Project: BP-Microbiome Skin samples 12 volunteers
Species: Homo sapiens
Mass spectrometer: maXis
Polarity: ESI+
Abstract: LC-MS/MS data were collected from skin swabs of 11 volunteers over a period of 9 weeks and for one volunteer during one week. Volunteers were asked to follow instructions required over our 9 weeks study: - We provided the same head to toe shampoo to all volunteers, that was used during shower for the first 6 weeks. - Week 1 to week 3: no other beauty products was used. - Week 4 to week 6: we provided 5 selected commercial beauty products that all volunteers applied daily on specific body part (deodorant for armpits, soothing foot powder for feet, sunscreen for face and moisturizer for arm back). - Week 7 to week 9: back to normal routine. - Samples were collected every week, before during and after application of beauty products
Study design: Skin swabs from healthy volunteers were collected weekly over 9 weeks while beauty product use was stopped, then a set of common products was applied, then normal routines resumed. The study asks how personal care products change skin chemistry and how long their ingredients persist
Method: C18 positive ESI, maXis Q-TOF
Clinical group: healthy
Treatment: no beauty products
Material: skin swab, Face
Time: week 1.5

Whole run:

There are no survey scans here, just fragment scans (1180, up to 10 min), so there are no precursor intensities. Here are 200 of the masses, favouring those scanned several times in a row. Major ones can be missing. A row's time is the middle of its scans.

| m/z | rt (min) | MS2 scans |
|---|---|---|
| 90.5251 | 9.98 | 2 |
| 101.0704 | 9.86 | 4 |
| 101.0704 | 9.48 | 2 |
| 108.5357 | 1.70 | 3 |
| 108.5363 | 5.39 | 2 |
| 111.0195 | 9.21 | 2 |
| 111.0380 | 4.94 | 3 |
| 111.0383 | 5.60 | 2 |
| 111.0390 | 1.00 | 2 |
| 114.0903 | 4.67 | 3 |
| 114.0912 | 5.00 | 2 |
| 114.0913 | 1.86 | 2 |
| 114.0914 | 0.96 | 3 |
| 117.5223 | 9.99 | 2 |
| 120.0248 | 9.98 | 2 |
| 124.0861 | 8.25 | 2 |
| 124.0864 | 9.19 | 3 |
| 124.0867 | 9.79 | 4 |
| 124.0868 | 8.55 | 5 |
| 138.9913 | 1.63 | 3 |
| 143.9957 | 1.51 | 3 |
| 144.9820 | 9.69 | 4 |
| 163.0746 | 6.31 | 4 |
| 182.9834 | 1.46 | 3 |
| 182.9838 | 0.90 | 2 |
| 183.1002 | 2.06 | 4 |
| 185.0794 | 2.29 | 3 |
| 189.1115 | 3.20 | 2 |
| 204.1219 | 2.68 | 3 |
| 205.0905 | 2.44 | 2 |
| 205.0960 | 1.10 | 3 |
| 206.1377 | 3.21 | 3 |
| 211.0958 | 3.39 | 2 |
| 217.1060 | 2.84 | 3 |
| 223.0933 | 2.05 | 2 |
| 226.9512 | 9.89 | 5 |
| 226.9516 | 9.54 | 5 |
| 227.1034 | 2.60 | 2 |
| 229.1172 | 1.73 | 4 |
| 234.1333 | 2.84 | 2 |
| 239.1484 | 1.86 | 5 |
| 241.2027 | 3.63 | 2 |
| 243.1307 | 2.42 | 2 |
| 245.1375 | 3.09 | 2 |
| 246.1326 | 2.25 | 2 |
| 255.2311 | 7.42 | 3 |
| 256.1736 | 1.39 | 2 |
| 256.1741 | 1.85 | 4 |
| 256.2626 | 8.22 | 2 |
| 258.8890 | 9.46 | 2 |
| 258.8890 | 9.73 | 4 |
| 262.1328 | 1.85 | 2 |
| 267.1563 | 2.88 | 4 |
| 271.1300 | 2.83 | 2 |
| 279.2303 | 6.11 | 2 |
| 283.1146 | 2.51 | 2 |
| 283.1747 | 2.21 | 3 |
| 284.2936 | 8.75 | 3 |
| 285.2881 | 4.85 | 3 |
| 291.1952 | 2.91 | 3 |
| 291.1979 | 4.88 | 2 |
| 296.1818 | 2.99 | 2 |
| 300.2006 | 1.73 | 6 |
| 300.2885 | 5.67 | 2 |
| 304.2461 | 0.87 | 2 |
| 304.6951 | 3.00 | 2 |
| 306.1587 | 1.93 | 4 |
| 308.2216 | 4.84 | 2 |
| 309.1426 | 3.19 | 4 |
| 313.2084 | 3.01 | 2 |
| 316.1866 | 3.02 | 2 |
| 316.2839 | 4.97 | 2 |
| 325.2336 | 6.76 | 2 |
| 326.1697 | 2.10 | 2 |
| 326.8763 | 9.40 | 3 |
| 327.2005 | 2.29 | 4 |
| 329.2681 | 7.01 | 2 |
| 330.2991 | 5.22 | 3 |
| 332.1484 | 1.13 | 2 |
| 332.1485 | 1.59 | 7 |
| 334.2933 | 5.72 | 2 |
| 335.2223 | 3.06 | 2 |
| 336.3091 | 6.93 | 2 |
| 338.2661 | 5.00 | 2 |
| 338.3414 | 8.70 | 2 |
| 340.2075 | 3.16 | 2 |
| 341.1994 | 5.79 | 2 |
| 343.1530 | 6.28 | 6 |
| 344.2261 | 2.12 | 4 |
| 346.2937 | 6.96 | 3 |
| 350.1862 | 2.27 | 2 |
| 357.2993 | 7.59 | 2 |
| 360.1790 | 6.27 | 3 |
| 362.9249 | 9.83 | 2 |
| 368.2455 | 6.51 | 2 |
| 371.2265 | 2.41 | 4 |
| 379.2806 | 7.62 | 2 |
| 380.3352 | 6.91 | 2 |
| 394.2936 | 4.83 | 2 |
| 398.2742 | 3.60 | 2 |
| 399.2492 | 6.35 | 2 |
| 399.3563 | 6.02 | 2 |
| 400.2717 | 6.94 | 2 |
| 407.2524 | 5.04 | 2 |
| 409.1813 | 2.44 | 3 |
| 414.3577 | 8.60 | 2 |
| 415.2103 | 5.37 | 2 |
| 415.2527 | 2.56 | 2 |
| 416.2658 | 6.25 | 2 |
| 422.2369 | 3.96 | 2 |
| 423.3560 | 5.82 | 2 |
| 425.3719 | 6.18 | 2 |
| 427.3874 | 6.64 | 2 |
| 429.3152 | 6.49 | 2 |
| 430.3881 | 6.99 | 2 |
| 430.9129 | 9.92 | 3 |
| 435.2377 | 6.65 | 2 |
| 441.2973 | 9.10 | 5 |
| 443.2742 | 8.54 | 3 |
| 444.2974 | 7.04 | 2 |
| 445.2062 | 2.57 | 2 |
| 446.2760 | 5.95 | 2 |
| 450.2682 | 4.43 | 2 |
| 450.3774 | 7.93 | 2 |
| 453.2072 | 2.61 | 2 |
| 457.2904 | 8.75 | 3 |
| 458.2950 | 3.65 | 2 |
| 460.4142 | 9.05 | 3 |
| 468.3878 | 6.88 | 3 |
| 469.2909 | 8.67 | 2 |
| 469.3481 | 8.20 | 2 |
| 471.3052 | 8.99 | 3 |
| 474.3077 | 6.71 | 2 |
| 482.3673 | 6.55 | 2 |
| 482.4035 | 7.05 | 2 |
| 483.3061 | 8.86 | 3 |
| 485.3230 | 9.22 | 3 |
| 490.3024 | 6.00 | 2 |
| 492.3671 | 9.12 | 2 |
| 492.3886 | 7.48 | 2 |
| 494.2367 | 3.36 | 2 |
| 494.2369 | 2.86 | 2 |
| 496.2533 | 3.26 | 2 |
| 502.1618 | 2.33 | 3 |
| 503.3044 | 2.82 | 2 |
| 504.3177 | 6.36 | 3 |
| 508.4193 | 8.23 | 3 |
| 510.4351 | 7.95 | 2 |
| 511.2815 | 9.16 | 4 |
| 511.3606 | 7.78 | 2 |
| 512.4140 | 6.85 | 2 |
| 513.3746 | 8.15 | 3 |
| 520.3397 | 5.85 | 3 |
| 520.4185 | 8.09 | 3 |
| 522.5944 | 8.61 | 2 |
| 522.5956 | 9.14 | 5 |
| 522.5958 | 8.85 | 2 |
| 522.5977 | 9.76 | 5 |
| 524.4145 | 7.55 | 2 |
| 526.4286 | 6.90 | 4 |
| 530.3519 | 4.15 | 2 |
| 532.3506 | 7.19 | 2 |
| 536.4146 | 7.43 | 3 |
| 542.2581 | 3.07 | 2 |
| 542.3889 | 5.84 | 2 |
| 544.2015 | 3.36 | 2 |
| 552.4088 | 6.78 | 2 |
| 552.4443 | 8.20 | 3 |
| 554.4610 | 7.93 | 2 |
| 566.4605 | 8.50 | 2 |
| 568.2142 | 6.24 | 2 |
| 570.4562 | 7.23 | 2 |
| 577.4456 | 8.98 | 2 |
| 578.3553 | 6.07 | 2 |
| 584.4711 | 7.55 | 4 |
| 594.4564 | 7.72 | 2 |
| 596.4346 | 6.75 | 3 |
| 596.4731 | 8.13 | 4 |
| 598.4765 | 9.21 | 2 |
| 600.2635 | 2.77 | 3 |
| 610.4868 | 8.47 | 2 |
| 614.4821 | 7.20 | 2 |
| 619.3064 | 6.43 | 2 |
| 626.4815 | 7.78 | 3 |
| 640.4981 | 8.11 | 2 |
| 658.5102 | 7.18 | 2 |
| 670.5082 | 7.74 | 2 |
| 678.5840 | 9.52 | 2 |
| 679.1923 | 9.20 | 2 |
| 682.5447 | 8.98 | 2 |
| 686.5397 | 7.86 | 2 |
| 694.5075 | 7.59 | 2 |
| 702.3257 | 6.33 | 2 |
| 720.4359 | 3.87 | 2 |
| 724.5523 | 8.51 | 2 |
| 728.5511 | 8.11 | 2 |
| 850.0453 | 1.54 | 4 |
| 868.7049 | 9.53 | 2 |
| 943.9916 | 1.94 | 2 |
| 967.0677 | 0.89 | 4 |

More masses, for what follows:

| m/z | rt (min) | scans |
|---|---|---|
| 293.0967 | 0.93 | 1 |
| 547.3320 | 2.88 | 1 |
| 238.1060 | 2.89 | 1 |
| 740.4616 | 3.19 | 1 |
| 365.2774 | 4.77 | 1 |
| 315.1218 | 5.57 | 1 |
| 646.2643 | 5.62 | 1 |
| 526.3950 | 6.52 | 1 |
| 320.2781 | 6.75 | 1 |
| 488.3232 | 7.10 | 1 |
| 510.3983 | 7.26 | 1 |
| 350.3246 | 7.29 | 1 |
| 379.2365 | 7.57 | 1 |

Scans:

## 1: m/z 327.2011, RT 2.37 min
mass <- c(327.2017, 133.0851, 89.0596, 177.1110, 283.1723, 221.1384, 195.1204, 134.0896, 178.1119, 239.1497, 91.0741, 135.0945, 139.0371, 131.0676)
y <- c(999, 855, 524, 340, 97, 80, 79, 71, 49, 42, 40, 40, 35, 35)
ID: [M+H]+ of C14H30O8: heptaethylene glycol, OCCOCCOCCOCCOCCOCCOCCO.
Assigned peaks:
  327.2017 C14H31O8+ precursor
  283.1723 C12H27O7+ (C2H4O lost)
  239.1497 C10H23O6+ (*OCCOCCOCCOCCOCCO)
  221.1384 C10H21O5+ (*CCOCCOCCOCCOCCO)
  177.1110 C8H17O4+ (*CCOCCOCCOCCO)
  133.0851 C6H13O3+ (*CCOCCOCCO)
  91.0741 C4H11O2+ (*CCOCCO)
  89.0596 C4H9O2+ (*CCOCCO)
Chance of each structure for C14H30O8 [M+H]+:
  heptaethylene glycol, OCCOCCOCCOCCOCCOCCOCCO (0.94)
  not listed (0.06)

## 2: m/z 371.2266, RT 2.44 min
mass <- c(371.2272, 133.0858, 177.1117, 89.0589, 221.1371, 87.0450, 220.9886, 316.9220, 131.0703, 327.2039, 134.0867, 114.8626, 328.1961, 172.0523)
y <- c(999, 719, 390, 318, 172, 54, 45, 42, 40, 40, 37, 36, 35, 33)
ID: [M+H]+ of C16H34O9, probably Octaethylene glycol, OCCOCCOCCOCCOCCOCCOCCOCCO.
Assigned peaks:
  371.2272 C16H35O9+ precursor
  327.2039 C14H31O8+ (C2H4O lost)
  221.1371 C10H21O5+ (*CCOCCOCCOCCOCCO)
  177.1117 C8H17O4+ (*CCOCCOCCOCCO)
  133.0858 C6H13O3+ (*CCOCCOCCO)
  131.0703 C6H11O3+
  89.0589 C4H9O2+ (*CCOCCO)
  87.0450 C4H7O2+
Chance of each structure for C16H34O9 [M+H]+:
  Octaethylene glycol, OCCOCCOCCOCCOCCOCCOCCOCCO (0.85)
  not listed (0.15)

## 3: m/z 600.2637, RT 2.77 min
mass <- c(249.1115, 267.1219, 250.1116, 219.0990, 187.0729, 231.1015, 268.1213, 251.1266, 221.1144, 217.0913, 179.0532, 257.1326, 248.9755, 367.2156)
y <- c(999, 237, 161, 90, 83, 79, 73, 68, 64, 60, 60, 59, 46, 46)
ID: Formula C28H38O13, ion [M+NH4]+. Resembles Lyoniresinol 9'-glucoside (O(C)c1cc2c(c(OC)c1O)C(c1cc(OC)c(O)c(OC)c1)C(COC1OC(CO)C(O)C(O)C1O)C(CO)C2) but not peak for peak; possibly an isomer. The isomer COc1cc(C2c3c(cc(OC)c(O)c3OC)CC(COC3OC(CO)C(O)C(O)C3O)C2CO)cc(OC)c1O fits about as well.
Assigned peaks:
  267.1219 C14H19O5+
  251.1266 C14H19O4+
  249.1115 C14H17O4+
  231.1015 C14H15O3+

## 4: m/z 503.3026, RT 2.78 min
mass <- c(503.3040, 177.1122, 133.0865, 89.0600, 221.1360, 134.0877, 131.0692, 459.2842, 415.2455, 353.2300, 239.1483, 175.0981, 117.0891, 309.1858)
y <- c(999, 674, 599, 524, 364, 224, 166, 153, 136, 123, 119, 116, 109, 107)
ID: [M+H]+ of C22H46O12, probably undecaethylene glycol, OCCOCCOCCOCCOCCOCCOCCOCCOCCOCCOCCO.
Assigned peaks:
  503.3040 C22H47O12+ precursor
  353.2300 C20H33O5+
  239.1483 C10H23O6+ (*OCCOCCOCCOCCOCCO)
  177.1122 C8H17O4+ (*CCOCCOCCOCCO)
  133.0865 C6H13O3+ (*CCOCCOCCO)
  131.0692 C6H11O3+
  89.0600 C4H9O2+ (*CCOCCO)
Chance of each structure for C22H46O12 [M+H]+:
  undecaethylene glycol, OCCOCCOCCOCCOCCOCCOCCOCCOCCOCCOCCO (0.83)
  not listed (0.17)

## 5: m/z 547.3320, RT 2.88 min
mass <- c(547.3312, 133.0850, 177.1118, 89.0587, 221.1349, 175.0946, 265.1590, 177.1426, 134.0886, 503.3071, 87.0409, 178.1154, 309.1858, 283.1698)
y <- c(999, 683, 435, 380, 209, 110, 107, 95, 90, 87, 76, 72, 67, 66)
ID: Tentatively dodecaethylene glycol, OCCOCCOCCOCCOCCOCCOCCOCCOCCOCCOCCOCCO (C24H50O13, [M+H]+). Likely class: Organooxygen compounds.
Assigned peaks:
  547.3312 C24H51O13+ precursor
  503.3071 C22H47O12+ (C2H4O lost)
  283.1698 C19H23O2+
  265.1590 C19H21O+
  177.1118 C8H17O4+
  133.0850 C6H13O3+
  89.0587 C4H9O2+
Chance of each structure for C24H50O13 [M+H]+:
  dodecaethylene glycol, OCCOCCOCCOCCOCCOCCOCCOCCOCCOCCOCCOCCO (0.68)
  not listed (0.32)

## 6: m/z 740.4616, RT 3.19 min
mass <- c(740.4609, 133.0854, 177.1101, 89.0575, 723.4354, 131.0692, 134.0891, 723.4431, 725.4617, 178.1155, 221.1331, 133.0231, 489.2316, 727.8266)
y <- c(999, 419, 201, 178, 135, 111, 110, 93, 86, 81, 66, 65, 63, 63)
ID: [M+NH4]+ of C32H66O17, probably HO-PEG16-OH, OCCOCCOCCOCCOCCOCCOCCOCCOCCOCCOCCOCCOCCOCCOCCOCCO.
Assigned peaks:
  740.4609 C32H70NO17+ precursor
  723.4431 C32H67O17+ (NH3 lost)
  723.4354 C32H67O17+ (NH3 lost)
  221.1331 C17H17+
  133.0854 C6H13O3+ (*CCOCCOCCO)
  131.0692 C6H11O3+
Chance of each structure for C32H66O17 [M+NH4]+:
  HO-PEG16-OH, OCCOCCOCCOCCOCCOCCOCCOCCOCCOCCOCCOCCOCCOCCOCCOCCO (0.83)
  not listed (0.17)

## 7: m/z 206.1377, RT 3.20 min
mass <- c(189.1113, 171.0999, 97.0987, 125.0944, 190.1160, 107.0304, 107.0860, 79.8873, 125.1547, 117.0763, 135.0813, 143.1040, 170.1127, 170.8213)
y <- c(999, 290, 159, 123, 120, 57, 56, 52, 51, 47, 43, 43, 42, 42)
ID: [M+NH4]+ of C9H16O4, probably Azelaic acid, O=C(O)CCCCCCCC(=O)O. Likely class: Fatty Acyls. This scan alone may not settle the call.
Assigned peaks:
  189.1113 C9H17O4+ (NH3 lost)
  171.0999 C9H15O3+ (H2O + NH3 lost)
  135.0813 C9H11O+
  107.0860 C8H11+
Chance of each structure for C9H16O4 [M+NH4]+:
  Azelaic acid, O=C(O)CCCCCCCC(=O)O (0.84)
  not listed (0.16)

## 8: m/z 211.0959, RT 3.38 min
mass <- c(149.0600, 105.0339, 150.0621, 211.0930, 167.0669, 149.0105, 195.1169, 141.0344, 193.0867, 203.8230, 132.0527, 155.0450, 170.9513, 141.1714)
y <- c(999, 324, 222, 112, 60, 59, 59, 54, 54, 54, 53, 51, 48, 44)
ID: [M+H]+ of C11H14O4, probably 2-(2-Hydroxyethoxy)ethyl benzoate, O=C(OCCOCCO)c1ccccc1. Likely class: Benzene and substituted derivatives. This scan alone may not settle the call.
Assigned peaks:
  193.0867 C11H13O3+ (H2O lost)
  149.0600 C9H9O2+ (*CCOC(=O)c1ccccc1)
  105.0339 C7H5O+ benzoyl
Chance of each structure for C11H14O4 [M+H]+:
  2-(2-Hydroxyethoxy)ethyl benzoate, O=C(OCCOCCO)c1ccccc1 (0.76)
  not listed (0.24)

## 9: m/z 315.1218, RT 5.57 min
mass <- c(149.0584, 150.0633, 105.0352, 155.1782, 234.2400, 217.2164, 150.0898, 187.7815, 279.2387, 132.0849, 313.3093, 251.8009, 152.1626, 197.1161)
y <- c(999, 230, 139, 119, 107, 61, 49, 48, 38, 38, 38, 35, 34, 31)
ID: [M+H]+ of C18H18O5, probably Diethylene glycol dibenzoate, O=C(OCCOCCOC(=O)c1ccccc1)c1ccccc1. This scan alone may not settle the call.
Assigned peaks:
  149.0584 C9H9O2+ (*CCOC(=O)c1ccccc1)
Chance of each structure for C18H18O5 [M+H]+:
  Diethylene glycol dibenzoate, O=C(OCCOCCOC(=O)c1ccccc1)c1ccccc1 (0.87)
  not listed (0.13)

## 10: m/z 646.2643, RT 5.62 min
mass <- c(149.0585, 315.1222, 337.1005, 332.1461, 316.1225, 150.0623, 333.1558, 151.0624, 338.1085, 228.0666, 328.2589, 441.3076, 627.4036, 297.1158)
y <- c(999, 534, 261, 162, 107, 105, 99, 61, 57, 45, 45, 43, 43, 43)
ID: Appears at about the same time as scan 9, and the two masses fit one molecule, C18H18O5, as [M+H]+ there and [2M+NH4]+ here. Tentatively Diethylene glycol dibenzoate, O=C(OCCOCCOC(=O)c1ccccc1)c1ccccc1 (C18H18O5, [2M+NH4]+). This ion alone may not settle the call.
Assigned peaks:
  338.1085 C12H20NO10+
  333.1558 C15H25O8+
  316.1225 C10H22NO10+
  315.1222 C18H19O5+
  297.1158 C11H21O9+
  228.0666 C13H10NO3+
  149.0585 C9H9O2+

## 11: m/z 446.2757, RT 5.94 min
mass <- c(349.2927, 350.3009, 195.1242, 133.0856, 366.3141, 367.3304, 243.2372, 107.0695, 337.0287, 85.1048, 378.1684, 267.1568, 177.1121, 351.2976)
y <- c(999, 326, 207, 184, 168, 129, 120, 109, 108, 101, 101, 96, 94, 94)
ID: [M+NH4]+ of C19H40O8S; a weak lead is CCCCCCCCCCCOCCOCCOCCOCCOS(=O)(=O)O or something close to it. This scan alone may not settle the call.
Assigned peaks:
  349.2927 C19H41O5+ (H3NO3S lost)
  195.1242 C8H19O5+
  177.1121 C8H17O4+
  133.0856 C6H13O3+
  107.0695 C4H11O3+

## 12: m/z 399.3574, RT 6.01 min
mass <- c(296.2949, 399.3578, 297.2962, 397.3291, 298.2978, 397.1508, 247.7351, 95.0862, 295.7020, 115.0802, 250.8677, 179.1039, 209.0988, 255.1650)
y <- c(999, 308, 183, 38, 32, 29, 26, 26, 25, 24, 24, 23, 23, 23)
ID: Likely pendecamaine, CCCCCCCCCCCCCCCC(=O)NCCC[N+](C)(C)CC(=O)[O-] or a close isomer (C23H46N2O3, [M+H]+).
Assigned peaks:
  399.3578 C23H47N2O3+ precursor
  296.2949 C19H38NO+

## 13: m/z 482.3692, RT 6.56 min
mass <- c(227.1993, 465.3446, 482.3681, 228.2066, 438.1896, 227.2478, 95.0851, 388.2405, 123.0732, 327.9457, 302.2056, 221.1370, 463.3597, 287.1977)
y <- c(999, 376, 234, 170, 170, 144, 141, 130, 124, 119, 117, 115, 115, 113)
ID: Likely CCCCCCCCCCCC(=O)OCCOCCOCCOCCOCCOCCO or a close isomer (C24H48O8, [M+NH4]+). Likely class: Fatty Acyls. This scan alone may not settle the call.
Assigned peaks:
  482.3681 C24H52NO8+ precursor
  465.3446 C24H49O8+ (NH3 lost)
  227.1993 C14H27O2+
  221.1370 C10H21O5+
  95.0851 C7H11+

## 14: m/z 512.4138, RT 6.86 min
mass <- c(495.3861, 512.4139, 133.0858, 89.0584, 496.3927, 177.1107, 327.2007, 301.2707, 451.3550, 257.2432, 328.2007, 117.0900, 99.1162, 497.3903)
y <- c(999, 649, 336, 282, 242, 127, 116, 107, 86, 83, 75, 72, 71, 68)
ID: [M+NH4]+ of C26H54O8; a weak lead is Dodecylheptaglycol, CCCCCCCCCCCCOCCOCCOCCOCCOCCOCCOCCO or something close to it.
Assigned peaks:
  512.4139 C26H58NO8+ precursor
  495.3861 C26H55O8+ (NH3 lost)
  327.2007 C14H31O8+
  177.1107 C8H17O4+
  133.0858 C6H13O3+
  117.0900 C6H13O2+
  99.1162 C7H15+
  89.0584 C4H9O2+

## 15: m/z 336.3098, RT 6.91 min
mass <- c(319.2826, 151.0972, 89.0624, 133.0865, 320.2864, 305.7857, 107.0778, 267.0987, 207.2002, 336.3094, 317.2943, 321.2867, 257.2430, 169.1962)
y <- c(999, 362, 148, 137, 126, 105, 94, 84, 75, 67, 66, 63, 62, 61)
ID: [M+NH4]+ of C18H38O4; a weak lead is Triethylene Glycol Monododecyl Ether, CCCCCCCCCCCCOCCOCCOCCO or something close to it. This scan alone may not settle the call.
Assigned peaks:
  336.3094 C18H42NO4+ precursor
  319.2826 C18H39O4+ (NH3 lost)
  169.1962 C12H25+
  151.0972 C6H15O4+

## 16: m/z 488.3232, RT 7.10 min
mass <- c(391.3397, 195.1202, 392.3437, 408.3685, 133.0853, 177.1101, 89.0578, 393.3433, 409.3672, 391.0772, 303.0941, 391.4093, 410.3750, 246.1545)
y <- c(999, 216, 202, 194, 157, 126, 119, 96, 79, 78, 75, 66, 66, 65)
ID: [M+NH4]+ of C22H46O8S; a weak lead is CCCCCCCCCCCCCCOCCOCCOCCOCCOS(=O)(=O)O or something close to it. Likely class: Organic sulfuric acids and derivatives. This scan alone may not settle the call.
Assigned peaks:
  391.3397 C22H47O5+ (H3NO3S lost)
  195.1202 C12H19S+
  133.0853 C6H13O3+

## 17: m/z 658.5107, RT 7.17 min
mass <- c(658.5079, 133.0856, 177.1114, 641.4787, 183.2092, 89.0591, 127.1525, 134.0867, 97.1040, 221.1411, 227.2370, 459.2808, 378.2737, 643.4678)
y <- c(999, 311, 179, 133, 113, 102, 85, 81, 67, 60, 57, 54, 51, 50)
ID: [M+NH4]+ of C33H68O11; a weak lead is C13-Alcohol-10-ethoxylate, CCCCCCCCCCCCCOCCOCCOCCOCCOCCOCCOCCOCCOCCOCCO or something close to it.
Assigned peaks:
  658.5079 C33H72NO11+ precursor
  641.4787 C33H69O11+ (NH3 lost)
  459.2808 C20H43O11+
  227.2370 C15H31O+
  183.2092 C13H27+
  177.1114 C8H17O4+
  133.0856 C6H13O3+
  89.0591 C4H9O2+

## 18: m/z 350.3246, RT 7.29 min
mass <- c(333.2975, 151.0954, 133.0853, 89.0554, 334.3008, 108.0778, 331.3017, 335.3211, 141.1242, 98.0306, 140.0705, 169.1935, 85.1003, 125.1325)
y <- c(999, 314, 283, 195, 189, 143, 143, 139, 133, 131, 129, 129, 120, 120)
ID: [M+NH4]+ of C19H40O4; a weak lead is 2-[2-(2-tridecoxyethoxy)ethoxy]ethanol, CCCCCCCCCCCCCOCCOCCOCCO or something close to it. This scan alone may not settle the call.
Assigned peaks:
  333.2975 C19H41O4+ (NH3 lost)
  169.1935 C12H25+
  151.0954 C6H15O4+
  125.1325 C9H17+
  85.1003 C6H13+

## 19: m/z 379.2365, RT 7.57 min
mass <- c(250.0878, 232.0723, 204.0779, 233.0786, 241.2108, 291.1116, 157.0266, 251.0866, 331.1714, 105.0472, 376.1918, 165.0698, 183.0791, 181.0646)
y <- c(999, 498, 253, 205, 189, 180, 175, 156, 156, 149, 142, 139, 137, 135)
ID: Tentatively Octocrylene, CCCCC(CC)COC(=O)C(C#N)=C(c1ccccc1)c1ccccc1 (C24H27NO2, [M+NH4]+). Much of the strong signal is not assigned to this ion.

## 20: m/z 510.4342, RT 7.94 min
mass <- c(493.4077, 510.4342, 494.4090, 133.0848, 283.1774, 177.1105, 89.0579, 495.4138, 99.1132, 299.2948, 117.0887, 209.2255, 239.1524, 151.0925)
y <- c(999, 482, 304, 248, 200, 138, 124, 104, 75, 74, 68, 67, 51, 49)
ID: [M+NH4]+ of C27H56O7; a weak lead is CCCCCCCCCCCCCCCOCCOCCOCCOCCOCCOCCO or something close to it.
Assigned peaks:
  510.4342 C27H60NO7+ precursor
  493.4077 C27H57O7+ (NH3 lost)
  283.1774 C12H27O7+
  209.2255 C15H29+

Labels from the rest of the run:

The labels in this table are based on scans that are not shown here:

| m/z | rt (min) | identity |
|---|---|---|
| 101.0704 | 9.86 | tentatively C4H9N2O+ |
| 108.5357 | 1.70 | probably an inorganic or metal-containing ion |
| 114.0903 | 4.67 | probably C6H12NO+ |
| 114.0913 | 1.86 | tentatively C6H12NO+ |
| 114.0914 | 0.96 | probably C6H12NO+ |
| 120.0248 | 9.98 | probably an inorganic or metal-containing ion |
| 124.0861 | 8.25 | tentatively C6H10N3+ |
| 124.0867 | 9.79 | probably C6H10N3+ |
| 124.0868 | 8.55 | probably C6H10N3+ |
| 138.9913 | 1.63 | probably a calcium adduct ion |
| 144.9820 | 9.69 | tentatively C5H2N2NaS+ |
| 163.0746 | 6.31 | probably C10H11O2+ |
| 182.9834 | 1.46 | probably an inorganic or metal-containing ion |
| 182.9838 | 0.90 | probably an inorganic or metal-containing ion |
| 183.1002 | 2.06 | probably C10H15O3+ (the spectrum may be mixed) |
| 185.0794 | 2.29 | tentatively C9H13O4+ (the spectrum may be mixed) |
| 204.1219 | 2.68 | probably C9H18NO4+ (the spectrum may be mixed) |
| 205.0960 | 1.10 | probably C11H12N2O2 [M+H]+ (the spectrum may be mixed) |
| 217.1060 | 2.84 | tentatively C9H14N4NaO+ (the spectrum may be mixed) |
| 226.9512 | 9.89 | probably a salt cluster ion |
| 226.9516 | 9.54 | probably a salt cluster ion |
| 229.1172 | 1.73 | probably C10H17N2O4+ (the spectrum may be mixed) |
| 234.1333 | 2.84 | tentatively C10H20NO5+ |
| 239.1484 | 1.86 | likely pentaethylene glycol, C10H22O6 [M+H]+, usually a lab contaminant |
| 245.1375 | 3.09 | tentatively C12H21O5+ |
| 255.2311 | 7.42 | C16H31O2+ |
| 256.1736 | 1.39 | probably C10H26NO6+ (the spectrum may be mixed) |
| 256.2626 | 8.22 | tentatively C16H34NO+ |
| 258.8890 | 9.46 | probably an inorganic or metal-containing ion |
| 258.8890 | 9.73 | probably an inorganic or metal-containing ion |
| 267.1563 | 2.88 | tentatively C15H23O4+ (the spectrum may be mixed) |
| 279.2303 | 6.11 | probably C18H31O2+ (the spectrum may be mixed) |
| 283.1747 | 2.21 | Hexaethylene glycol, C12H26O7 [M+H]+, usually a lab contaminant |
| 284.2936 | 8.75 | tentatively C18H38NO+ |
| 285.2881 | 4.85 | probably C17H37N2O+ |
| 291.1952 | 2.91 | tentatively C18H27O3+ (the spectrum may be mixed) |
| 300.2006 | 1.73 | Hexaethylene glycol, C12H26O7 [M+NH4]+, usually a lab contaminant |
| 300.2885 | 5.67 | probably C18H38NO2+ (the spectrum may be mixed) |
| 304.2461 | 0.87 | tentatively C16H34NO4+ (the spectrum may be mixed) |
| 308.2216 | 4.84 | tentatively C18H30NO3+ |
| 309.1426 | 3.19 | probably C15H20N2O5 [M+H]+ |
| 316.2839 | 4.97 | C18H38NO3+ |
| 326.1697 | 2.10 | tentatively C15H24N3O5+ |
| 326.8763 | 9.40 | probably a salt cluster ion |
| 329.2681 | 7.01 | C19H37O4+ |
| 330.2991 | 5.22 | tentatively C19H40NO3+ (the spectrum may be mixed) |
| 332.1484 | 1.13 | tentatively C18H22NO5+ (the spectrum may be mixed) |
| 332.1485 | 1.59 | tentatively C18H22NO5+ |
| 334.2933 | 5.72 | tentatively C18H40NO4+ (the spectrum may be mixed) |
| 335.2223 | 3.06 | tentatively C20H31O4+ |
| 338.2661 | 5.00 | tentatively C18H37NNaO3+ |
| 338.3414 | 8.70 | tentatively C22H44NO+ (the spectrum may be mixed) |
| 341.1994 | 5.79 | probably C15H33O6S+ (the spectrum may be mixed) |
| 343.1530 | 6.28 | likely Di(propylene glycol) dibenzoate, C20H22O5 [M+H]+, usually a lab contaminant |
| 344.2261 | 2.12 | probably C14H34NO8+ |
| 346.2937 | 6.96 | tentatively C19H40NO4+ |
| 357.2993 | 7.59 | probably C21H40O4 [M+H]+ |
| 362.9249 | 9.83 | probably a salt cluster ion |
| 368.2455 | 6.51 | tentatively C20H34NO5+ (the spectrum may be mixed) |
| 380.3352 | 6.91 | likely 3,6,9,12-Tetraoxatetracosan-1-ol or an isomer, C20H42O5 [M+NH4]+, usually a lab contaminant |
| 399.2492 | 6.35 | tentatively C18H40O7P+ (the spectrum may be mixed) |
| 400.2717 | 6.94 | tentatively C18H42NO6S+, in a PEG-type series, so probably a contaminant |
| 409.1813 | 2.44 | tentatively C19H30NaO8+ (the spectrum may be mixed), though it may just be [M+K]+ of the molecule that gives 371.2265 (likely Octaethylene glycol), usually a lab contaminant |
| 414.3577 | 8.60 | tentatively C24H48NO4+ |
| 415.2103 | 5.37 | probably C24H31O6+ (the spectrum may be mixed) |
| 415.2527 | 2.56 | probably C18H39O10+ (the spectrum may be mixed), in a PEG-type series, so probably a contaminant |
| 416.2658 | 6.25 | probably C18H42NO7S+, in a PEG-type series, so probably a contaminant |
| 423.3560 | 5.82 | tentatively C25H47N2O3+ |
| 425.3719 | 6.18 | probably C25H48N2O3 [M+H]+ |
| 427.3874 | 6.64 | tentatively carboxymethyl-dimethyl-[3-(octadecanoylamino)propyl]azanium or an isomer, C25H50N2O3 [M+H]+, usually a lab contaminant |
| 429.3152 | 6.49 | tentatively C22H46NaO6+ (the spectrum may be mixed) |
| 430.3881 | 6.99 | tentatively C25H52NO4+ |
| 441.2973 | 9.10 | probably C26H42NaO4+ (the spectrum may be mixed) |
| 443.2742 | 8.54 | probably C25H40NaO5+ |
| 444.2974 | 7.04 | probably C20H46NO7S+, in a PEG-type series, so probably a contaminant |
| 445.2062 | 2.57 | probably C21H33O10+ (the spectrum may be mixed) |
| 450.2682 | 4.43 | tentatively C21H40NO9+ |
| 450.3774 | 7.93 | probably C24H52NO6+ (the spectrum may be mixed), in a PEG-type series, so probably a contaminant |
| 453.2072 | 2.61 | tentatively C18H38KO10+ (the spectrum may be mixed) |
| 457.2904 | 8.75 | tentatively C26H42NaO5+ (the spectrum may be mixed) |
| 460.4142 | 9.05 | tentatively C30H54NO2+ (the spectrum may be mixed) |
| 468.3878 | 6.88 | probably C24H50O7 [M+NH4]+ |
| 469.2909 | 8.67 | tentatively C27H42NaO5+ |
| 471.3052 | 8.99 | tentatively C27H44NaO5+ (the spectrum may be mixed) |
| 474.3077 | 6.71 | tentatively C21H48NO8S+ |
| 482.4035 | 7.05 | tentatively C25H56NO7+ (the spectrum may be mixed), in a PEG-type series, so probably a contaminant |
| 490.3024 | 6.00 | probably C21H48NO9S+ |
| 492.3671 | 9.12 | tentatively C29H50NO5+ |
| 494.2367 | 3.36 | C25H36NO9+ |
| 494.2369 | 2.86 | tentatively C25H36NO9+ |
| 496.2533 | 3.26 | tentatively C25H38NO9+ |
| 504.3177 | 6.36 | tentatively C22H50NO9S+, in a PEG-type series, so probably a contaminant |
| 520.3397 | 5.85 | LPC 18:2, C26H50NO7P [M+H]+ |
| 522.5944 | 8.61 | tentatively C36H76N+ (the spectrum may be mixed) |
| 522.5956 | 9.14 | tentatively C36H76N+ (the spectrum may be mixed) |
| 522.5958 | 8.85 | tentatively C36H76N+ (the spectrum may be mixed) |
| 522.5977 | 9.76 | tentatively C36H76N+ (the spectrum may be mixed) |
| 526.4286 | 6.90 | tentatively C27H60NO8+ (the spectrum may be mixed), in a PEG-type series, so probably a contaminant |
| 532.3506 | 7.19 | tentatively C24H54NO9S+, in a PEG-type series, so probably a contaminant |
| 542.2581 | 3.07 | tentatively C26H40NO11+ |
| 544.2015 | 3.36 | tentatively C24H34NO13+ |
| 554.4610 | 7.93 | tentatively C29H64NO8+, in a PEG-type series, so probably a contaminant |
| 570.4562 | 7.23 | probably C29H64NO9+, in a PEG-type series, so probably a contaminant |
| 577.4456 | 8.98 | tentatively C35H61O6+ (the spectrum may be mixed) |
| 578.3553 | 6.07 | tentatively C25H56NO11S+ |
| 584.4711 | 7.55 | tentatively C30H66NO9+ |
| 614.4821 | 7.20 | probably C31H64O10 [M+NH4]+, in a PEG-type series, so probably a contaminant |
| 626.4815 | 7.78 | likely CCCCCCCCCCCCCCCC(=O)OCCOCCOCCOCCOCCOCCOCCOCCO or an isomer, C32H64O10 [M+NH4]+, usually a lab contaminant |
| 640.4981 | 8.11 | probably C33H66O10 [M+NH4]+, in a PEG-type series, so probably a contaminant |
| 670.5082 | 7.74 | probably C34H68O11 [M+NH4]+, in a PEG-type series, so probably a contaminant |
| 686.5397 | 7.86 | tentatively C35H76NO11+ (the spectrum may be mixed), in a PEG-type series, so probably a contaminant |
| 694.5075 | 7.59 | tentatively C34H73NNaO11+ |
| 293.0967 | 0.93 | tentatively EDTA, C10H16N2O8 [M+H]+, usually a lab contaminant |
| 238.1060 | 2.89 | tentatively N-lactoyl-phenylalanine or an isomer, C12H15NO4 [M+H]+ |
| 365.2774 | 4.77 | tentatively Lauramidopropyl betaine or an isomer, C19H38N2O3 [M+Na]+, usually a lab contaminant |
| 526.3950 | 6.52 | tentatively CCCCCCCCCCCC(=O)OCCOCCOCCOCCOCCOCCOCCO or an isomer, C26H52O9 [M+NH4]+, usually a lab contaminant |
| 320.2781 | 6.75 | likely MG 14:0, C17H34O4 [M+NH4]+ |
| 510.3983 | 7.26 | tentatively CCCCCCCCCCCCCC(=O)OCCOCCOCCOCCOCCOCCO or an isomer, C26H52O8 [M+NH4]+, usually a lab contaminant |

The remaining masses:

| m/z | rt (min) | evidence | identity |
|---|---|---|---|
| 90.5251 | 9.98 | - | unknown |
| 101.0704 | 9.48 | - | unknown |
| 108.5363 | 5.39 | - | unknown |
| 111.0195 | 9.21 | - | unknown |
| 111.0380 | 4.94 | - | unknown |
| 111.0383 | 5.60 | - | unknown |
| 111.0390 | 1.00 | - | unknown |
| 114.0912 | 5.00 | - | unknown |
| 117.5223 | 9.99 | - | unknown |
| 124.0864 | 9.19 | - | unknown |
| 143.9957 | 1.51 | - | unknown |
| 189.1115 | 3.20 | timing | probably [M+H]+ of the molecule that gives 206.1377 (likely Azelaic acid) |
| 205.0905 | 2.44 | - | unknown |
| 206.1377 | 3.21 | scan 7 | likely Azelaic acid, C9H16O4 [M+NH4]+ |
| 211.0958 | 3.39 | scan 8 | likely 2-(2-Hydroxyethoxy)ethyl benzoate, C11H14O4 [M+H]+, usually a lab contaminant |
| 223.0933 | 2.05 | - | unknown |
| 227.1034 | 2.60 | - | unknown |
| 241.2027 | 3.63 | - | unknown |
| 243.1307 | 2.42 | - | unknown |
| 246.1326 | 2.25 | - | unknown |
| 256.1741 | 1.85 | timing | probably [M+NH4]+ of the molecule that gives 239.1484 (likely pentaethylene glycol), usually a lab contaminant |
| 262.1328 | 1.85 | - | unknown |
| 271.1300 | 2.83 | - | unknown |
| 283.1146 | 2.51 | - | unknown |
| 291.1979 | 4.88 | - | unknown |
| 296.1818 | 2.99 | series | likely an ethoxylated polymer, one of a series with steps of C2H4O |
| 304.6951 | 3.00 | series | likely an ethoxylated polymer, one of a series with steps of C2H4O |
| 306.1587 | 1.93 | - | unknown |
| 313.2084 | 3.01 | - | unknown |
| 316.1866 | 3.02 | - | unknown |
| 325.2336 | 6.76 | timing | probably [M+Na]+ of the molecule that gives 320.2781 (likely MG 14:0) |
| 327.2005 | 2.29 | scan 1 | heptaethylene glycol, C14H30O8 [M+H]+, usually a lab contaminant |
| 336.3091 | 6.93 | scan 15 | tentatively Triethylene Glycol Monododecyl Ether or an isomer, C18H38O4 [M+NH4]+, usually a lab contaminant |
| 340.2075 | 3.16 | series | likely an ethoxylated polymer, one of a series with steps of C2H4O |
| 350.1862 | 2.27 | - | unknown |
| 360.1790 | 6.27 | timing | probably [M+NH4]+ of the molecule that gives 343.1530 (likely Di(propylene glycol) dibenzoate), usually a lab contaminant |
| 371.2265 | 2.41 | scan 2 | likely Octaethylene glycol, C16H34O9 [M+H]+, usually a lab contaminant |
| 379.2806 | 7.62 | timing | probably [M+Na]+ of the molecule that gives 357.2993 (C21H40O4) |
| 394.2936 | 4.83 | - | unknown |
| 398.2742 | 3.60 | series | likely an ethoxylated polymer, one of a series with steps of C2H4O |
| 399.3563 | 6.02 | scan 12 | likely pendecamaine or an isomer, C23H46N2O3 [M+H]+, usually a lab contaminant |
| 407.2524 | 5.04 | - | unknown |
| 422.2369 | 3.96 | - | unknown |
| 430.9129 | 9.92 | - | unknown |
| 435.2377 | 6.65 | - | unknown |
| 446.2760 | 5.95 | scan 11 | tentatively CCCCCCCCCCCOCCOCCOCCOCCOS(=O)(=O)O or an isomer, C19H40O8S [M+NH4]+, usually a lab contaminant |
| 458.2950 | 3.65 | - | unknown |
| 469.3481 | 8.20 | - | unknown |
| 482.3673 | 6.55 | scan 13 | likely CCCCCCCCCCCC(=O)OCCOCCOCCOCCOCCOCCO or an isomer, C24H48O8 [M+NH4]+, usually a lab contaminant |
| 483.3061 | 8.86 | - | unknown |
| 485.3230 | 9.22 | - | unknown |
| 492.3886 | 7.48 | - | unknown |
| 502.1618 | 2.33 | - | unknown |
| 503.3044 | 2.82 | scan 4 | likely undecaethylene glycol, C22H46O12 [M+H]+, usually a lab contaminant |
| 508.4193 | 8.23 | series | likely an ethoxylated polymer, one of a series with steps of C2H4O |
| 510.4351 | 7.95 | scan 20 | tentatively CCCCCCCCCCCCCCCOCCOCCOCCOCCOCCOCCO or an isomer, C27H56O7 [M+NH4]+, usually a lab contaminant |
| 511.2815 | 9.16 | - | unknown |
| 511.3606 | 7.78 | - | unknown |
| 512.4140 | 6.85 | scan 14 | tentatively Dodecylheptaglycol or an isomer, C26H54O8 [M+NH4]+, usually a lab contaminant |
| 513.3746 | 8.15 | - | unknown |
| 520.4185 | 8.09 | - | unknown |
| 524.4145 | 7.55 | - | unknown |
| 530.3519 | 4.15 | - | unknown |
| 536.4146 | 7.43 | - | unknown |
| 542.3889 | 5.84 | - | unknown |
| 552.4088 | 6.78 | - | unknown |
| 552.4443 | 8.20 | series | likely an ethoxylated polymer, one of a series with steps of C2H4O |
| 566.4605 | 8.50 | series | likely an ethoxylated polymer, one of a series with steps of C2H4O |
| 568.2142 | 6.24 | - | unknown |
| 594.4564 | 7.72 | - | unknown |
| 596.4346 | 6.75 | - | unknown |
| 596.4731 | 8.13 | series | likely an ethoxylated polymer, one of a series with steps of C2H4O |
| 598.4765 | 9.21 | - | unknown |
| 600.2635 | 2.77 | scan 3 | tentatively Lyoniresinol 9'-glucoside or an isomer, C28H38O13 [M+NH4]+ |
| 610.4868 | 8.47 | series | likely an ethoxylated polymer, one of a series with steps of C2H4O |
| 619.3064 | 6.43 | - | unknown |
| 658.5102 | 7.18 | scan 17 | tentatively C13-Alcohol-10-ethoxylate or an isomer, C33H68O11 [M+NH4]+, usually a lab contaminant |
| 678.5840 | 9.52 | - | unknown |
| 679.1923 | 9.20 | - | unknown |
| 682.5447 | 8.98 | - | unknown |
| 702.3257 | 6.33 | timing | probably [2M+NH4]+ of the molecule that gives 343.1530 (likely Di(propylene glycol) dibenzoate), usually a lab contaminant |
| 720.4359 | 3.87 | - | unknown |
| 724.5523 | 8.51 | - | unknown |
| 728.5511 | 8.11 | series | likely an ethoxylated polymer, one of a series with steps of C2H4O |
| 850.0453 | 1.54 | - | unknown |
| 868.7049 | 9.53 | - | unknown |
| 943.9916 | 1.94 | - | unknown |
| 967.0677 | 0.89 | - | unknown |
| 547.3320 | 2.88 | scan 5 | tentatively dodecaethylene glycol, C24H50O13 [M+H]+, usually a lab contaminant |
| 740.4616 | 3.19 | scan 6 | likely HO-PEG16-OH, C32H66O17 [M+NH4]+, usually a lab contaminant |
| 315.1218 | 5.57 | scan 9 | likely Diethylene glycol dibenzoate, C18H18O5 [M+H]+, usually a lab contaminant |
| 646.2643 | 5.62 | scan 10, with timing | probably [2M+NH4]+ of the molecule that gives 315.1218 (likely Diethylene glycol dibenzoate), usually a lab contaminant |
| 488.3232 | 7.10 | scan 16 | tentatively CCCCCCCCCCCCCCOCCOCCOCCOCCOS(=O)(=O)O or an isomer, C22H46O8S [M+NH4]+, usually a lab contaminant |
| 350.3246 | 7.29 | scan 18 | tentatively 2-[2-(2-tridecoxyethoxy)ethoxy]ethanol or an isomer, C19H40O4 [M+NH4]+, usually a lab contaminant |
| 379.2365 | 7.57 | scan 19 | tentatively Octocrylene, C24H27NO2 [M+NH4]+ (the spectrum may be mixed), usually a lab contaminant |

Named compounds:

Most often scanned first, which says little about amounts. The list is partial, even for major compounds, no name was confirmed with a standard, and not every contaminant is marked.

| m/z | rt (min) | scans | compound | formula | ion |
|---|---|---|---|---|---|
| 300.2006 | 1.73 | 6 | Hexaethylene glycol, usually a lab contaminant | C12H26O7 | [M+NH4]+ |
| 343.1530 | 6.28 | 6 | likely Di(propylene glycol) dibenzoate, usually a lab contaminant | C20H22O5 | [M+H]+ |
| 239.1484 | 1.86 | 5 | likely pentaethylene glycol, usually a lab contaminant | C10H22O6 | [M+H]+ |
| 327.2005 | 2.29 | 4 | heptaethylene glycol, usually a lab contaminant | C14H30O8 | [M+H]+ |
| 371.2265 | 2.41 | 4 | likely Octaethylene glycol, usually a lab contaminant | C16H34O9 | [M+H]+ |
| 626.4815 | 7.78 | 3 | likely CCCCCCCCCCCCCCCC(=O)OCCOCCOCCOCCOCCOCCOCCOCCO or an isomer, usually a lab contaminant | C32H64O10 | [M+NH4]+ |
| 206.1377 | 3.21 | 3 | likely Azelaic acid | C9H16O4 | [M+NH4]+ |
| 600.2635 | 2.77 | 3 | tentatively Lyoniresinol 9'-glucoside or an isomer | C28H38O13 | [M+NH4]+ |
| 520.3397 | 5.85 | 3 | LPC 18:2 | C26H50NO7P | [M+H]+ |
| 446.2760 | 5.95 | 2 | tentatively CCCCCCCCCCCOCCOCCOCCOCCOS(=O)(=O)O or an isomer, usually a lab contaminant | C19H40O8S | [M+NH4]+ |
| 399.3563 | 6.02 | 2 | likely pendecamaine or an isomer, usually a lab contaminant | C23H46N2O3 | [M+H]+ |
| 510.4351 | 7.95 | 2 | tentatively CCCCCCCCCCCCCCCOCCOCCOCCOCCOCCOCCO or an isomer, usually a lab contaminant | C27H56O7 | [M+NH4]+ |
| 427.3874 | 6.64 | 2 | tentatively carboxymethyl-dimethyl-[3-(octadecanoylamino)propyl]azanium or an isomer, usually a lab contaminant | C25H50N2O3 | [M+H]+ |
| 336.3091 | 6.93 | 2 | tentatively Triethylene Glycol Monododecyl Ether or an isomer, usually a lab contaminant | C18H38O4 | [M+NH4]+ |
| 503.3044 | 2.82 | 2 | likely undecaethylene glycol, usually a lab contaminant | C22H46O12 | [M+H]+ |
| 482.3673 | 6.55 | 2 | likely CCCCCCCCCCCC(=O)OCCOCCOCCOCCOCCOCCO or an isomer, usually a lab contaminant | C24H48O8 | [M+NH4]+ |
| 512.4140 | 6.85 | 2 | tentatively Dodecylheptaglycol or an isomer, usually a lab contaminant | C26H54O8 | [M+NH4]+ |
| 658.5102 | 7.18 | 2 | tentatively C13-Alcohol-10-ethoxylate or an isomer, usually a lab contaminant | C33H68O11 | [M+NH4]+ |
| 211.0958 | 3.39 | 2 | likely 2-(2-Hydroxyethoxy)ethyl benzoate, usually a lab contaminant | C11H14O4 | [M+H]+ |
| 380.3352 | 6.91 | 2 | likely 3,6,9,12-Tetraoxatetracosan-1-ol or an isomer, usually a lab contaminant | C20H42O5 | [M+NH4]+ |
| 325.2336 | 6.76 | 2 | likely MG 14:0 | C17H34O4 | probably [M+Na]+ |
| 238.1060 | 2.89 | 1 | tentatively N-lactoyl-phenylalanine or an isomer | C12H15NO4 | [M+H]+ |
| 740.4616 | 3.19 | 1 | likely HO-PEG16-OH, usually a lab contaminant | C32H66O17 | [M+NH4]+ |
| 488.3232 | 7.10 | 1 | tentatively CCCCCCCCCCCCCCOCCOCCOCCOCCOS(=O)(=O)O or an isomer, usually a lab contaminant | C22H46O8S | [M+NH4]+ |
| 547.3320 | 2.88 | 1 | tentatively dodecaethylene glycol, usually a lab contaminant | C24H50O13 | [M+H]+ |
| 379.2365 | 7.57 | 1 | tentatively Octocrylene (the spectrum may be mixed), usually a lab contaminant | C24H27NO2 | [M+NH4]+ |
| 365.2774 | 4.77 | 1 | tentatively Lauramidopropyl betaine or an isomer, usually a lab contaminant | C19H38N2O3 | [M+Na]+ |
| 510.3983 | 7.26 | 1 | tentatively CCCCCCCCCCCCCC(=O)OCCOCCOCCOCCOCCOCCO or an isomer, usually a lab contaminant | C26H52O8 | [M+NH4]+ |
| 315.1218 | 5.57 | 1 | likely Diethylene glycol dibenzoate, usually a lab contaminant | C18H18O5 | [M+H]+ |
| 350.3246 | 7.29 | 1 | tentatively 2-[2-(2-tridecoxyethoxy)ethoxy]ethanol or an isomer, usually a lab contaminant | C19H40O4 | [M+NH4]+ |
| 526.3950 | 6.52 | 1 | tentatively CCCCCCCCCCCC(=O)OCCOCCOCCOCCOCCOCCOCCO or an isomer, usually a lab contaminant | C26H52O9 | [M+NH4]+ |
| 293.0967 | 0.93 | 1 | tentatively EDTA, usually a lab contaminant | C10H16N2O8 | [M+H]+ |